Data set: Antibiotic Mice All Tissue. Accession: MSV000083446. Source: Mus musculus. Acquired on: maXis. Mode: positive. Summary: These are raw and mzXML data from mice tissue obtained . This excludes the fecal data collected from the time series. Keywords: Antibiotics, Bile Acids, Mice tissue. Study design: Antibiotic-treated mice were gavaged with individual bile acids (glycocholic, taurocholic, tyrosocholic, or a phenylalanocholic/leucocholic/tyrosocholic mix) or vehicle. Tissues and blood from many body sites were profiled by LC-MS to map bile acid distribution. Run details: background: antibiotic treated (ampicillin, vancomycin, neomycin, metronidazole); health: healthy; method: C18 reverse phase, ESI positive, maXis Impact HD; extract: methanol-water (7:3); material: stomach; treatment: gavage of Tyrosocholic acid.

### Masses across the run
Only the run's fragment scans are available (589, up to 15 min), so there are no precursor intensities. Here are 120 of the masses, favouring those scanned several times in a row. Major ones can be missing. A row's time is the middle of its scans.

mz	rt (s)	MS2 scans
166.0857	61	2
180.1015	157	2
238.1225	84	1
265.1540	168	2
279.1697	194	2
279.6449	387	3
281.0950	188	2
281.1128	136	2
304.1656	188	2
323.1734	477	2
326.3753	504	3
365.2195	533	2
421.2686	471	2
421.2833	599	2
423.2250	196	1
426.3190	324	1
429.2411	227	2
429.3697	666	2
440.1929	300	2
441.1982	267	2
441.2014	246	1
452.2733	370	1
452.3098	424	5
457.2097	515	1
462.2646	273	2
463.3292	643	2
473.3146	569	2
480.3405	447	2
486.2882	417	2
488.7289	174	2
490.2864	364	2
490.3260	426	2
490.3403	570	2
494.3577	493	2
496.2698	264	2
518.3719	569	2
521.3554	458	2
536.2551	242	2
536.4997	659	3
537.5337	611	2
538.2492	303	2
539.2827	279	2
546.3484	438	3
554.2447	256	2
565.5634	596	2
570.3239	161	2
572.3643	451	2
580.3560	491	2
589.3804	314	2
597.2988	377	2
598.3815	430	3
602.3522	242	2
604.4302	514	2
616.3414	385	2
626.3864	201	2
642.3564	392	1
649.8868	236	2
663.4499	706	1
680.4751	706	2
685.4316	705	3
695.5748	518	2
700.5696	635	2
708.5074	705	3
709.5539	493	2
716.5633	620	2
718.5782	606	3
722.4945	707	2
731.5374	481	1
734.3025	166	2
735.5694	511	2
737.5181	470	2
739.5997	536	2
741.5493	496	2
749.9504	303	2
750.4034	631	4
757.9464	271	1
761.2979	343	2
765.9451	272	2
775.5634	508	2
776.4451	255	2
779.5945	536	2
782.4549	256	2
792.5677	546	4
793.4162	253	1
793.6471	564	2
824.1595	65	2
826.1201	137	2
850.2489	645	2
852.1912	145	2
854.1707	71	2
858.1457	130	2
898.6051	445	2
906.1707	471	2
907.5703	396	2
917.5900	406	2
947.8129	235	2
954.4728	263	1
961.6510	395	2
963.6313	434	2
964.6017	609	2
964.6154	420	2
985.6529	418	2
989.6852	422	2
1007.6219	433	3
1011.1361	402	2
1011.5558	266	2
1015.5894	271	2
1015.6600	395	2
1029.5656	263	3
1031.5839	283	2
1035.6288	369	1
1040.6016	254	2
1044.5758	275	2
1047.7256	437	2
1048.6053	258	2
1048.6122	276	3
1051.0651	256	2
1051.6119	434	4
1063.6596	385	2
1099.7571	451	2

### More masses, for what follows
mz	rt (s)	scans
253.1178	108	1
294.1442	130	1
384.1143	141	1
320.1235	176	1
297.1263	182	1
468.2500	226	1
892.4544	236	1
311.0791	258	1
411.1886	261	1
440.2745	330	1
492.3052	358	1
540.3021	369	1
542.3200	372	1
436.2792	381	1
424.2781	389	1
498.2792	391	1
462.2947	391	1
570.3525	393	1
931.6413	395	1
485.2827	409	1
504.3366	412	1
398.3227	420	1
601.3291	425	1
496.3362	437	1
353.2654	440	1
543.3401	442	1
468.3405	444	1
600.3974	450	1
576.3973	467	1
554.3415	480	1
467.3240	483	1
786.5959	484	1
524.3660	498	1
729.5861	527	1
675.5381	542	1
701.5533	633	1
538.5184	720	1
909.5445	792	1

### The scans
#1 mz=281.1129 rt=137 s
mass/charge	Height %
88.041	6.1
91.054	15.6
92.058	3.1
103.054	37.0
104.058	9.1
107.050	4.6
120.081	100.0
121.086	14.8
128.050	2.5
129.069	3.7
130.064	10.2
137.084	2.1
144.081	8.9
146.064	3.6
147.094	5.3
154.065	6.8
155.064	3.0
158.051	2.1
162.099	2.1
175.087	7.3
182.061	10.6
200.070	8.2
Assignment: C13H16N2O5, [M+H]+: Asp-Phe or an isomer (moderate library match). NC(CC(=O)O)C(O)=NC(Cc1ccccc1)C(=O)O.
Peak formulas, by exact mass: 91.054 C7H7+; 103.054 C8H7+; 120.081 C8H10N+; 128.050 C9H6N+; 129.069 C10H9+; 130.064 C9H8N+; 144.081 C10H10N+; 154.065 C11H8N+

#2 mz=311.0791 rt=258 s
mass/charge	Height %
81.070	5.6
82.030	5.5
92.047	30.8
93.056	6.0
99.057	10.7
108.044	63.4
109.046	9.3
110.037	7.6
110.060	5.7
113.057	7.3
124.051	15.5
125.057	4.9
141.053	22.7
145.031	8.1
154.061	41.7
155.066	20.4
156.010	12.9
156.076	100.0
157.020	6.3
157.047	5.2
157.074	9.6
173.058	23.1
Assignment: Tentative: Sulfadimethoxine (C12H14N4O4S, [M+H]+), c1cc(S(=O)(=O)Nc2cc(OC)nc(OC)n2)ccc1N, or a close isomer.
Peak formulas, by exact mass: 108.044 C6H6NO+; 110.060 C6H8NO+; 141.053 C7H9O3+; 154.061 C6H8N3O2+; 156.010 C6H6NO2S+; 156.076 C6H10N3O2+

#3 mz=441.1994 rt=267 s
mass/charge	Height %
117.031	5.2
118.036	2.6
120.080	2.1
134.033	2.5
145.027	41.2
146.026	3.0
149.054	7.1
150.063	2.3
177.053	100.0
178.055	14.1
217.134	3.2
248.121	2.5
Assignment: Diferuloyl putrescine, COc1cc(C=CC(=O)NCCCCNC(=O)C=Cc2ccc(O)c(OC)c2)ccc1O; C24H28N2O6, [M+H]+. No standard was run. (p = 0.91). Class: Cinnamic acids and derivatives.
Possible structures for C24H28N2O6 [M+H]+ (probability): 91% Diferuloyl putrescine, COc1cc(C=CC(=O)NCCCCNC(=O)C=Cc2ccc(O)c(OC)c2)ccc1O; 9% none of these
Peak formulas, by exact mass: 145.027 C9H5O2+; 149.054 C4H9N2O4+; 177.053 C10H9O3+ feruloyl acylium

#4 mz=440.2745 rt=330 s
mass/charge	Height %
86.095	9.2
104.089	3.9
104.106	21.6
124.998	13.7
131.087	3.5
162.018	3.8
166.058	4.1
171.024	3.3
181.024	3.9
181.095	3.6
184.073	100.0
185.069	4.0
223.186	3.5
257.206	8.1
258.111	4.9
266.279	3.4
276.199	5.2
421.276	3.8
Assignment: LPC 12:0, C20H42NO7P, [M+H]+; lysophosphatidylcholine by its class-specific fragments.
Peak formulas, by exact mass: 86.095 C5H12N+; 104.106 C5H14NO+; 124.998 C2H6O4P+; 184.073 C5H15NO4P+

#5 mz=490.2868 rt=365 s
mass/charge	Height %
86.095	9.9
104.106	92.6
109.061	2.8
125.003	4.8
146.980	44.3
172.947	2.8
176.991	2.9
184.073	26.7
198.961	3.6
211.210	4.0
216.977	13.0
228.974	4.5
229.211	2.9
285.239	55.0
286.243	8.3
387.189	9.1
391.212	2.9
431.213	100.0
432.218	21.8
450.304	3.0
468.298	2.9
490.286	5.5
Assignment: Level 3: C22H46NO7P | [M+Na]+ | LPC 14:0 or isomer. Belongs to lysophosphatidylcholine.
Peak formulas, by exact mass: 86.095 C5H12N+; 104.106 C5H14NO+; 146.980 C2H5NaO4P+; 176.991 C3H7NaO5P+; 285.239 C17H33O3+; 387.189 C17H33NaO6P+; 431.213 C19H37NaO7P+ (C3H9N lost); 490.286 C22H46NNaO7P+ precursor

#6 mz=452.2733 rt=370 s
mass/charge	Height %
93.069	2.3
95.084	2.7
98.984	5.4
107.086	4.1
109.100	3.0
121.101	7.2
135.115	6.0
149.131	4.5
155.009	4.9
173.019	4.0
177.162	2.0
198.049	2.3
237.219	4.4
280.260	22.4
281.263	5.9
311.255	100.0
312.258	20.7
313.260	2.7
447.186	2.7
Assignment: lysophosphatidylethanolamine; LPE 16:1; C21H42NO7P; [M+H]+. Double-bond position and branching are not determined.
Peak formulas, by exact mass: 98.984 H4O4P+; 107.086 C8H11+; 121.101 C9H13+; 135.115 C10H15+; 149.131 C11H17+; 155.009 C3H8O5P+; 173.019 C3H10O6P+; 237.219 C16H29O+; 280.260 C18H34NO+; 311.255 C19H35O3+

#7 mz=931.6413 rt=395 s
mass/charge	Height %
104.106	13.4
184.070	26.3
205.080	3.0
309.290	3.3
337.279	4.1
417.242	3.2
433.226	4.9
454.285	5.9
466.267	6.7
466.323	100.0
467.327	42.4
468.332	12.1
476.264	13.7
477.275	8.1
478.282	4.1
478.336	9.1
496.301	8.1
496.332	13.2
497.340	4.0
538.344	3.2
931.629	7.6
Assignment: A weak lead: LPC O-15:1, C23H48NO6P, [2M+H]+. Another ion of the same compound would help confirm this. (p = 0.52).
Peak formulas, by exact mass: 104.106 C5H14NO+

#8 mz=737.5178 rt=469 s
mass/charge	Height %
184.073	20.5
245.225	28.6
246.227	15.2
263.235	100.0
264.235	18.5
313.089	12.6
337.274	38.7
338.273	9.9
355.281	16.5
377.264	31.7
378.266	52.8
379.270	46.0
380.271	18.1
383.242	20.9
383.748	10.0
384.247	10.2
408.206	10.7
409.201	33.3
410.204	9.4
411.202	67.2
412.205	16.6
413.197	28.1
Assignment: Probably SM 36:6;O3, C41H73N2O7P, as [M+H]+. A better scan would help confirm this. (p = 0.71).
Peak formulas, by exact mass: 245.225 C18H29+; 263.235 C18H31O+; 355.281 C21H39O4+; 411.202 C20H32N2O5P+

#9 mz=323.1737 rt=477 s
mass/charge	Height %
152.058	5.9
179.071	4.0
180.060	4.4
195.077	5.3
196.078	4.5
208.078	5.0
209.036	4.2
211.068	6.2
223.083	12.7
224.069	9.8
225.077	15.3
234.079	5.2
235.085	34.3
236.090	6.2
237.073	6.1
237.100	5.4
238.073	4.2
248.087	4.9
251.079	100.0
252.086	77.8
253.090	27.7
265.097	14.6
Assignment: [M+H]+ of C20H22N2O2; a weak lead is 1-(methylamino)-4-(pentylamino)anthracene-9,10-dione, CCCCCNc1ccc(NC)c2c1C(=O)c1ccccc1C2=O or something close to it. (p = 0.52).
Possible structures for C20H22N2O2 [M+H]+ (probability): 30% 1-(methylamino)-4-(pentylamino)anthracene-9,10-dione, CCCCCNc1ccc(NC)c2c1C(=O)c1ccccc1C2=O; 70% none of these
Peak formulas, by exact mass: 224.069 C14H10NO2+ (C6H13N lost); 235.085 C15H11N2O+ (C5H12O lost); 237.100 C15H13N2O+ (C5H10O lost); 251.079 C15H11N2O2+ (C5H12 lost); 265.097 C16H13N2O2+ (C4H10 lost)

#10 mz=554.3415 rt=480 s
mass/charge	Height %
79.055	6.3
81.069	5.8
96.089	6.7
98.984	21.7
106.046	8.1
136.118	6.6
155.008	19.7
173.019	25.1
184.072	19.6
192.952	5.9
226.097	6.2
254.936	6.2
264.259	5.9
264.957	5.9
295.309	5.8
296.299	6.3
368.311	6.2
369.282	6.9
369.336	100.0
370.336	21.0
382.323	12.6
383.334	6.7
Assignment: Probably LPS 20:0, C26H52NO9P, as [M+H]+. (p = 0.73).
Peak formulas, by exact mass: 79.055 C6H7+; 81.069 C6H9+; 98.984 H4O4P+; 173.019 C3H10O6P+; 184.072 C5H15NO4P+; 192.952 C4H2O7P+; 368.311 C22H42NO3+; 369.336 C23H45O3+

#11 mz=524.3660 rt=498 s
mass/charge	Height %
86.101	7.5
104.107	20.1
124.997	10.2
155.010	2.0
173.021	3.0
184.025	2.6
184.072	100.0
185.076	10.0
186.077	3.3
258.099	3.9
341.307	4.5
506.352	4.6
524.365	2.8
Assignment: Lipid: LPC 18:0 (C26H54NO7P, [M+H]+).
Peak formulas, by exact mass: 104.107 C5H14NO+; 184.072 C5H15NO4P+; 524.365 C26H55NO7P+ precursor

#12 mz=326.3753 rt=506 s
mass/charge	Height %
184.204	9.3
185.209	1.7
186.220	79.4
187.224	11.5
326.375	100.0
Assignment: Didecyl-dimethylammonium, CCCCCCCCCC[N+](C)(C)CCCCCCCCCC or a close isomer (C22H48N, [M]+). (p = 0.95). Class: Organonitrogen compounds.
Possible structures for C22H48N [M]+ (probability): 48% Didecyl-dimethylammonium, CCCCCCCCCC[N+](C)(C)CCCCCCCCCC; 52% none of these
Peak formulas, by exact mass: 184.204 C12H26N+; 186.220 C12H28N+; 326.375 C22H48N+ precursor

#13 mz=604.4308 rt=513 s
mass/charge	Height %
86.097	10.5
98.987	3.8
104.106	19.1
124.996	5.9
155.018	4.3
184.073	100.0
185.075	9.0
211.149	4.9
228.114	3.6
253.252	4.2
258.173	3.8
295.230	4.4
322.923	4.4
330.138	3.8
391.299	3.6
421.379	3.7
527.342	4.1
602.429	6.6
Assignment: Level 3: LPC 24:2 | C32H62NO7P | [M+H]+.
Peak formulas, by exact mass: 104.106 C5H14NO+; 184.073 C5H15NO4P+; 253.252 C17H33O+

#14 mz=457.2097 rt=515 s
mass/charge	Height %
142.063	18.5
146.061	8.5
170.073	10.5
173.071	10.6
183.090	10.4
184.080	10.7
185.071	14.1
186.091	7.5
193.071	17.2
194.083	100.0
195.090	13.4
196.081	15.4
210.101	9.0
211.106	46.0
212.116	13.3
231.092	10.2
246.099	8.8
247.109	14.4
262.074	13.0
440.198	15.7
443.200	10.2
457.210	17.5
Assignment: [M+H]+ of C29H24N6; best candidate, uncertain: Sudan Black B, CC1(C)Nc2cccc3c(N=Nc4ccc(N=Nc5ccccc5)c5ccccc45)ccc(c23)N1. (p = 0.58).
Possible structures for C29H24N6 [M+H]+ (probability): 58% Sudan Black B, CC1(C)Nc2cccc3c(N=Nc4ccc(N=Nc5ccccc5)c5ccccc45)ccc(c23)N1; 12% CC1(C)Nc2cccc3c(N=Nc4c(N=Nc5ccccc5)ccc5ccccc45)ccc(c23)N1; 11% CC1(C)Nc2cccc3ccc(N=Nc4ccc(N=Nc5ccccc5)c5ccccc45)c(c23)N1; 19% none of these
Peak formulas, by exact mass: 142.063 C10H8N+; 183.090 C12H11N2+; 195.090 C13H11N2+; 210.101 C13H12N3+; 212.116 C13H14N3+; 231.092 C16H11N2+; 457.210 C29H25N6+ precursor

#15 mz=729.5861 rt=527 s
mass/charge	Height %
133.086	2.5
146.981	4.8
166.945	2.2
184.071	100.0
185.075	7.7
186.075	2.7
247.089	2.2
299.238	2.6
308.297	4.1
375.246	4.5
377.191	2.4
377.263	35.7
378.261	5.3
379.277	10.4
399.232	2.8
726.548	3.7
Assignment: [M+H]+ of SM 36:2;O2, C41H81N2O6P. (p = 0.96).
Peak formulas, by exact mass: 184.071 C5H15NO4P+

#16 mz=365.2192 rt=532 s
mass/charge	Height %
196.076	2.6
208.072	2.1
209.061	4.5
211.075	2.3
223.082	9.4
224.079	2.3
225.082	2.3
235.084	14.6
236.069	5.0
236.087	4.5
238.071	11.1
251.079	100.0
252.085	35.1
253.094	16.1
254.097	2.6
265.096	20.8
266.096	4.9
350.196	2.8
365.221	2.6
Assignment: [M+H]+ of C23H28N2O2; a weak lead is 1-(methylamino)-4-(octylamino)anthracene-9,10-dione, CCCCCCCCNc1ccc(NC)c2c1C(=O)c1ccccc1C2=O or something close to it. (p = 0.52). Class: Anthracenes.
Possible structures for C23H28N2O2 [M+H]+ (probability): 35% 1-(methylamino)-4-(octylamino)anthracene-9,10-dione, CCCCCCCCNc1ccc(NC)c2c1C(=O)c1ccccc1C2=O; 20% 1-(2-ethylhexylamino)-4-(methylamino)anthracene-9,10-dione, CCCCC(CC)CNc1ccc(NC)c2c1C(=O)c1ccccc1C2=O; 45% none of these
Peak formulas, by exact mass: 235.084 C15H11N2O+; 236.069 C15H10NO2+; 251.079 C15H11N2O2+; 253.094 C15H13N2O2+; 265.096 C16H13N2O2+; 365.221 C23H29N2O2+ precursor

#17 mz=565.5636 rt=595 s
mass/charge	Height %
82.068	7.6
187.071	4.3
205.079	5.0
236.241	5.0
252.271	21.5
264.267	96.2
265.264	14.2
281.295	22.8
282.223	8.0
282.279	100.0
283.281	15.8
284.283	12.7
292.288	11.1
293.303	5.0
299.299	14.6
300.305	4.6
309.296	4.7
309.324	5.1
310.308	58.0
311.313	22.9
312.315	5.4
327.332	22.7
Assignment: [M+H]+ of C36H72N2O2; a weak lead is N-[2-(hexadecanoylamino)ethyl]octadecanamide, CCCCCCCCCCCCCCCCCC(=O)NCCNC(=O)CCCCCCCCCCCCCCC or something close to it. (p = 0.67).
Peak formulas, by exact mass: 264.267 C18H34N+; 265.264 C17H33N2+; 281.295 C18H37N2+; 282.279 C18H36NO+; 309.324 C20H41N2+; 310.308 C20H40NO+

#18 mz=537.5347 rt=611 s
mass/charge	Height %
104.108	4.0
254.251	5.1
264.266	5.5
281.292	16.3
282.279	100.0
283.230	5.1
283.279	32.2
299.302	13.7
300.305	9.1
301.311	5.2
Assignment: [M+H]+ of C34H68N2O2; a weak lead is N-[2-(hexadecanoylamino)ethyl]hexadecanamide, CCCCCCCCCCCCCCCC(=O)NCCNC(=O)CCCCCCCCCCCCCCC or something close to it. (p = 0.67).
Peak formulas, by exact mass: 264.266 C18H34N+; 281.292 C18H37N2+; 282.279 C18H36NO+; 299.302 C18H39N2O+; 301.311 C19H41O2+

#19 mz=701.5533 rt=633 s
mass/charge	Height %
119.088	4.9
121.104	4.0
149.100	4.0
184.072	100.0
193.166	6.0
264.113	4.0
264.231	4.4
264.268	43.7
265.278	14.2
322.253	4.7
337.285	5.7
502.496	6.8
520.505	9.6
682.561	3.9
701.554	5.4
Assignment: SM 34:2;O2, C39H77N2O6P, [M+H]+; sphingomyelin by its class-specific fragments.
Peak formulas, by exact mass: 184.072 C5H15NO4P+; 264.231 C17H30NO+; 264.268 C18H34N+; 322.253 C23H32N+; 502.496 C34H64NO+; 520.505 C34H66NO2+; 701.554 C39H78N2O6P+ precursor

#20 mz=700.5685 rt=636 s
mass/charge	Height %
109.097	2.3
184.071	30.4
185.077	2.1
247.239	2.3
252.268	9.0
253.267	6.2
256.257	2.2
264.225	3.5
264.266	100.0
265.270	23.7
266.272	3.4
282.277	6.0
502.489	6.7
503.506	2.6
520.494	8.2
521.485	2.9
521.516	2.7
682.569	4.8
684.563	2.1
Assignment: Lipid: HexCer 18:1;O2/16:0 (C40H77NO8, [M+H]+).
Peak formulas, by exact mass: 252.268 C17H34N+; 264.266 C18H34N+; 282.277 C18H36NO+

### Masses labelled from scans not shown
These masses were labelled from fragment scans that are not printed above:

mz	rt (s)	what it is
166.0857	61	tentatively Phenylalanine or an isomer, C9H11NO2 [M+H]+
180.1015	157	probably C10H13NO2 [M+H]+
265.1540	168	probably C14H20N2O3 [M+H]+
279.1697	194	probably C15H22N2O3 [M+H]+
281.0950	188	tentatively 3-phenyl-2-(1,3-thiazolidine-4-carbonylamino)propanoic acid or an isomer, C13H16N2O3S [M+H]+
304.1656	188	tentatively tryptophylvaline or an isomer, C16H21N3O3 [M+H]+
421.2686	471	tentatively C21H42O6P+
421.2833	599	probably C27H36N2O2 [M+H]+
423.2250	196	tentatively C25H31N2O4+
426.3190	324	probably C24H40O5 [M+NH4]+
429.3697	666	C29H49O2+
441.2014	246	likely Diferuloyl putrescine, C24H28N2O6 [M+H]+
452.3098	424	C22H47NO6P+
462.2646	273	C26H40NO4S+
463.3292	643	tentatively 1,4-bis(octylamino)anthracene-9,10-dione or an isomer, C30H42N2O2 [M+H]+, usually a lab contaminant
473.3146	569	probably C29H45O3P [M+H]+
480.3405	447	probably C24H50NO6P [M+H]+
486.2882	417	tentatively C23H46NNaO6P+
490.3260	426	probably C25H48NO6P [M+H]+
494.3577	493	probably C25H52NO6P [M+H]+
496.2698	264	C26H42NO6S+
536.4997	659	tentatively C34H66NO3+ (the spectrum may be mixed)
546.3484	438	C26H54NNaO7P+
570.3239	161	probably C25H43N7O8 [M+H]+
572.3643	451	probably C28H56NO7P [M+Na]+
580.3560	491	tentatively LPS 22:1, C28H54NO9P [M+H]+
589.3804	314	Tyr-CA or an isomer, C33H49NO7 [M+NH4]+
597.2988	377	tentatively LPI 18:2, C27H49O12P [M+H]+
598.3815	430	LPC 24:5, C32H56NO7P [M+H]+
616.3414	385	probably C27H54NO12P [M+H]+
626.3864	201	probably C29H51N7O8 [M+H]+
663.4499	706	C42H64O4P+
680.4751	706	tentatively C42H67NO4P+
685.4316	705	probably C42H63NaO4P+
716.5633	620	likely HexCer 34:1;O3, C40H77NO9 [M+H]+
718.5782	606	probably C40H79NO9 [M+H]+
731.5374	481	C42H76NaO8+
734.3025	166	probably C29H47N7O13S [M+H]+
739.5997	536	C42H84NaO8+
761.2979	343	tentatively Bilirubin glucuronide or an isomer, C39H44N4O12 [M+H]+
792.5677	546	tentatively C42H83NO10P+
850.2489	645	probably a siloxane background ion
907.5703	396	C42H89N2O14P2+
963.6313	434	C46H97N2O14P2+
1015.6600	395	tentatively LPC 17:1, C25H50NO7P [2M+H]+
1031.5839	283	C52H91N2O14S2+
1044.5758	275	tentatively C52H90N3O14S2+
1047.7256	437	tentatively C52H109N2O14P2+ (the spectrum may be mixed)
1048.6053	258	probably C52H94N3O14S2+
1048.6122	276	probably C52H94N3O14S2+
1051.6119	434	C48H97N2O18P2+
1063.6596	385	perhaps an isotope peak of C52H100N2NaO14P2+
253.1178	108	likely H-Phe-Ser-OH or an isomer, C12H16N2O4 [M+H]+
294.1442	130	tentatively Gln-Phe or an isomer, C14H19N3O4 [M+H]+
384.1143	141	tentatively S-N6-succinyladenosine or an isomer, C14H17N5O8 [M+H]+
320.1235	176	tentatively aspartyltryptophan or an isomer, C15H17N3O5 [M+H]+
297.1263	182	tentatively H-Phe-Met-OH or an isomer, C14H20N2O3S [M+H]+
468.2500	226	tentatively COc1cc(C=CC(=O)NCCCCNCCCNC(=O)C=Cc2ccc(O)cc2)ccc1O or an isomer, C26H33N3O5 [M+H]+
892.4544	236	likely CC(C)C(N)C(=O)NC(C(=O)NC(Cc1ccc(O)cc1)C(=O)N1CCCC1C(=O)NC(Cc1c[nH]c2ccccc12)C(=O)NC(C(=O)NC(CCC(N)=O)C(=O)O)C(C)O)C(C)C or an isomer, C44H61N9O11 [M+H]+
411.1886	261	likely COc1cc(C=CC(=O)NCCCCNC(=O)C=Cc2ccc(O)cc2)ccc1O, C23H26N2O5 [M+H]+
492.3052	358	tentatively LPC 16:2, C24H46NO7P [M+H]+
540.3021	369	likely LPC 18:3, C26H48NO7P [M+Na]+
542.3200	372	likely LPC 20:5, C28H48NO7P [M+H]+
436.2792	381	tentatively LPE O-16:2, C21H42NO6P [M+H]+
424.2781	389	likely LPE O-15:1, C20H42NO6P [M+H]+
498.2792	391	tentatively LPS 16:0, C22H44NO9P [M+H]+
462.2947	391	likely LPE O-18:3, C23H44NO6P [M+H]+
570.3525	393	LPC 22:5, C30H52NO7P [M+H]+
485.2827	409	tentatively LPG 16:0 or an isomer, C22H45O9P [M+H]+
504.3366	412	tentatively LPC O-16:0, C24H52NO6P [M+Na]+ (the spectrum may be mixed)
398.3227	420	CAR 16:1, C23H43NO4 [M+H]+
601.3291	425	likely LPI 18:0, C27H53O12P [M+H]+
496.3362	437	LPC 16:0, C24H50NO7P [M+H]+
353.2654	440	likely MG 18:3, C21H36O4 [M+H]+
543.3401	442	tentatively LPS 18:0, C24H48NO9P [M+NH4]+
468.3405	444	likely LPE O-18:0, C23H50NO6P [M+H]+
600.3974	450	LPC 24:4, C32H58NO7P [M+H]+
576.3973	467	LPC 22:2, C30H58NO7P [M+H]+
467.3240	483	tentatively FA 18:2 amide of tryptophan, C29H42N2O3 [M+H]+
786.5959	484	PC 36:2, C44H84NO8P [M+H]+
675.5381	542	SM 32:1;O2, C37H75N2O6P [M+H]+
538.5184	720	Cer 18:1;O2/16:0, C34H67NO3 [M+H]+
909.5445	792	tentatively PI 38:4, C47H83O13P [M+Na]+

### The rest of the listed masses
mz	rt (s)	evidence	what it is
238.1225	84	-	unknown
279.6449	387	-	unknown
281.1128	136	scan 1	tentatively Asp-Phe or an isomer, C13H16N2O5 [M+H]+
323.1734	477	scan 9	tentatively 1-(methylamino)-4-(pentylamino)anthracene-9,10-dione or an isomer, C20H22N2O2 [M+H]+
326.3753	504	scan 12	Didecyl-dimethylammonium or an isomer, C22H48N [M]+, usually a lab contaminant
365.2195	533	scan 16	tentatively 1-(methylamino)-4-(octylamino)anthracene-9,10-dione or an isomer, C23H28N2O2 [M+H]+, usually a lab contaminant
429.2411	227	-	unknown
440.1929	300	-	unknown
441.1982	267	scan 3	Diferuloyl putrescine, C24H28N2O6 [M+H]+
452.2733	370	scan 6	LPE 16:1, C21H42NO7P [M+H]+
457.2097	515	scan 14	tentatively Sudan Black B, C29H24N6 [M+H]+, usually a lab contaminant
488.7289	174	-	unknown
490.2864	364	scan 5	tentatively LPC 14:0 or an isomer, C22H46NO7P [M+Na]+
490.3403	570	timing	probably [M+NH4]+ of the molecule that gives 473.3146 (C29H45O3P)
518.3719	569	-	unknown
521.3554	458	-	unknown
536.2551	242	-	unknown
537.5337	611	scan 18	tentatively N-[2-(hexadecanoylamino)ethyl]hexadecanamide or an isomer, C34H68N2O2 [M+H]+, usually a lab contaminant
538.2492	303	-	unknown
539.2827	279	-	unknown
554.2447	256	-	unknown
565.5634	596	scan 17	tentatively N-[2-(hexadecanoylamino)ethyl]octadecanamide or an isomer, C36H72N2O2 [M+H]+, usually a lab contaminant
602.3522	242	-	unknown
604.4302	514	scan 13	LPC 24:2, C32H62NO7P [M+H]+
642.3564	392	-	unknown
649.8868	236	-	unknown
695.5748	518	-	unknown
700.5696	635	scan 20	HexCer 18:1;O2/16:0, C40H77NO8 [M+H]+
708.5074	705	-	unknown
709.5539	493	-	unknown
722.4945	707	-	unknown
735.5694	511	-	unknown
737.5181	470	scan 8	likely SM 36:6;O3, C41H73N2O7P [M+H]+
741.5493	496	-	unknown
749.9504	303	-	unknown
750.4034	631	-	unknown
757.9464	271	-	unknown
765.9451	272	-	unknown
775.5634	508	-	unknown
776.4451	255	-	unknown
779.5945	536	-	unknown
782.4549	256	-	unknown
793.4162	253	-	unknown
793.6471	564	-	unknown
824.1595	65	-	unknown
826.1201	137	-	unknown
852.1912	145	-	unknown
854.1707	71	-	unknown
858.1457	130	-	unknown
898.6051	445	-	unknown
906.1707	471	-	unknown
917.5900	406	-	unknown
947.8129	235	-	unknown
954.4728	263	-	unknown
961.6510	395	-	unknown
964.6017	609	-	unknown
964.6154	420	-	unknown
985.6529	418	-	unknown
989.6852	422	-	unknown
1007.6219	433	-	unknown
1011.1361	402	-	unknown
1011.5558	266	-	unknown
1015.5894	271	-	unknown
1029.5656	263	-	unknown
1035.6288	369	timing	probably [2M+H]+ of the molecule that gives 540.3021 (likely LPC 18:3)
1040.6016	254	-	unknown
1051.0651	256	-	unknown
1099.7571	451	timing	probably [2M+H]+ of the molecule that gives 572.3643 (C28H56NO7P)
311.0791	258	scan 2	tentatively Sulfadimethoxine or an isomer, C12H14N4O4S [M+H]+, often an added standard
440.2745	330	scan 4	LPC 12:0, C20H42NO7P [M+H]+
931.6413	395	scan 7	tentatively LPC O-15:1, C23H48NO6P [2M+H]+
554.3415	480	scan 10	likely LPS 20:0, C26H52NO9P [M+H]+
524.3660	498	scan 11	LPC 18:0, C26H54NO7P [M+H]+
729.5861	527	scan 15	SM 36:2;O2, C41H81N2O6P [M+H]+
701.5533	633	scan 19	SM 34:2;O2, C39H77N2O6P [M+H]+

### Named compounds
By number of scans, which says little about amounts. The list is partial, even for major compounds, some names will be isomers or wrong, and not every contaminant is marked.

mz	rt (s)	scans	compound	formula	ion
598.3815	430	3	LPC 24:5	C32H56NO7P	[M+H]+
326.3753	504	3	Didecyl-dimethylammonium or an isomer, usually a lab contaminant	C22H48N	[M]+
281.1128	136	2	tentatively Asp-Phe or an isomer	C13H16N2O5	[M+H]+
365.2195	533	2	tentatively 1-(methylamino)-4-(octylamino)anthracene-9,10-dione or an isomer, usually a lab contaminant	C23H28N2O2	[M+H]+
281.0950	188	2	tentatively 3-phenyl-2-(1,3-thiazolidine-4-carbonylamino)propanoic acid or an isomer	C13H16N2O3S	[M+H]+
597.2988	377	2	tentatively LPI 18:2	C27H49O12P	[M+H]+
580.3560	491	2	tentatively LPS 22:1	C28H54NO9P	[M+H]+
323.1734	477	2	tentatively 1-(methylamino)-4-(pentylamino)anthracene-9,10-dione or an isomer	C20H22N2O2	[M+H]+
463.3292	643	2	tentatively 1,4-bis(octylamino)anthracene-9,10-dione or an isomer, usually a lab contaminant	C30H42N2O2	[M+H]+
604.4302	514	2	LPC 24:2	C32H62NO7P	[M+H]+
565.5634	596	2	tentatively N-[2-(hexadecanoylamino)ethyl]octadecanamide or an isomer, usually a lab contaminant	C36H72N2O2	[M+H]+
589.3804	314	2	Tyr-CA or an isomer	C33H49NO7	[M+NH4]+
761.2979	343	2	tentatively Bilirubin glucuronide or an isomer	C39H44N4O12	[M+H]+
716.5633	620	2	likely HexCer 34:1;O3	C40H77NO9	[M+H]+
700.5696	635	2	HexCer 18:1;O2/16:0	C40H77NO8	[M+H]+
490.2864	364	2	tentatively LPC 14:0 or an isomer	C22H46NO7P	[M+Na]+
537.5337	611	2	tentatively N-[2-(hexadecanoylamino)ethyl]hexadecanamide or an isomer, usually a lab contaminant	C34H68N2O2	[M+H]+
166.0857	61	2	tentatively Phenylalanine or an isomer	C9H11NO2	[M+H]+
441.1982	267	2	Diferuloyl putrescine	C24H28N2O6	[M+H]+
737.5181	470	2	likely SM 36:6;O3	C41H73N2O7P	[M+H]+
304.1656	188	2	tentatively tryptophylvaline or an isomer	C16H21N3O3	[M+H]+
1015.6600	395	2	tentatively LPC 17:1	C25H50NO7P	[2M+H]+
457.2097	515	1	tentatively Sudan Black B, usually a lab contaminant	C29H24N6	[M+H]+
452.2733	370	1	LPE 16:1	C21H42NO7P	[M+H]+
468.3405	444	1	likely LPE O-18:0	C23H50NO6P	[M+H]+
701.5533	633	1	SM 34:2;O2	C39H77N2O6P	[M+H]+
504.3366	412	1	tentatively LPC O-16:0 (the spectrum may be mixed)	C24H52NO6P	[M+Na]+
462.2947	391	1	likely LPE O-18:3	C23H44NO6P	[M+H]+
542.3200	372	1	likely LPC 20:5	C28H48NO7P	[M+H]+
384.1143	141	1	tentatively S-N6-succinyladenosine or an isomer	C14H17N5O8	[M+H]+
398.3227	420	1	CAR 16:1	C23H43NO4	[M+H]+
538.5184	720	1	Cer 18:1;O2/16:0	C34H67NO3	[M+H]+
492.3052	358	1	tentatively LPC 16:2	C24H46NO7P	[M+H]+
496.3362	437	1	LPC 16:0	C24H50NO7P	[M+H]+
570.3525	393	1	LPC 22:5	C30H52NO7P	[M+H]+
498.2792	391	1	tentatively LPS 16:0	C22H44NO9P	[M+H]+
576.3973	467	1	LPC 22:2	C30H58NO7P	[M+H]+
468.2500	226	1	tentatively COc1cc(C=CC(=O)NCCCCNCCCNC(=O)C=Cc2ccc(O)cc2)ccc1O or an isomer	C26H33N3O5	[M+H]+
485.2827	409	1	tentatively LPG 16:0 or an isomer	C22H45O9P	[M+H]+
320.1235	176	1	tentatively aspartyltryptophan or an isomer	C15H17N3O5	[M+H]+
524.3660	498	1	LPC 18:0	C26H54NO7P	[M+H]+
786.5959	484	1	PC 36:2	C44H84NO8P	[M+H]+
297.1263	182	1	tentatively H-Phe-Met-OH or an isomer	C14H20N2O3S	[M+H]+
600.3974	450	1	LPC 24:4	C32H58NO7P	[M+H]+
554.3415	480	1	likely LPS 20:0	C26H52NO9P	[M+H]+
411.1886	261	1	likely COc1cc(C=CC(=O)NCCCCNC(=O)C=Cc2ccc(O)cc2)ccc1O	C23H26N2O5	[M+H]+
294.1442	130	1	tentatively Gln-Phe or an isomer	C14H19N3O4	[M+H]+
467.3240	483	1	tentatively FA 18:2 amide of tryptophan	C29H42N2O3	[M+H]+
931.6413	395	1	tentatively LPC O-15:1	C23H48NO6P	[2M+H]+
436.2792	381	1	tentatively LPE O-16:2	C21H42NO6P	[M+H]+
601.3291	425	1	likely LPI 18:0	C27H53O12P	[M+H]+
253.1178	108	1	likely H-Phe-Ser-OH or an isomer	C12H16N2O4	[M+H]+
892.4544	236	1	likely CC(C)C(N)C(=O)NC(C(=O)NC(Cc1ccc(O)cc1)C(=O)N1CCCC1C(=O)NC(Cc1c[nH]c2ccccc12)C(=O)NC(C(=O)NC(CCC(N)=O)C(=O)O)C(C)O)C(C)C or an isomer	C44H61N9O11	[M+H]+
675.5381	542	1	SM 32:1;O2	C37H75N2O6P	[M+H]+
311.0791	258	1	tentatively Sulfadimethoxine or an isomer, often an added standard	C12H14N4O4S	[M+H]+
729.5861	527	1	SM 36:2;O2	C41H81N2O6P	[M+H]+
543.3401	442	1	tentatively LPS 18:0	C24H48NO9P	[M+NH4]+
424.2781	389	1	likely LPE O-15:1	C20H42NO6P	[M+H]+
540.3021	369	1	likely LPC 18:3	C26H48NO7P	[M+Na]+
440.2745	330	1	LPC 12:0	C20H42NO7P	[M+H]+
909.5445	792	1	tentatively PI 38:4	C47H83O13P	[M+Na]+
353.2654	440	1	likely MG 18:3	C21H36O4	[M+H]+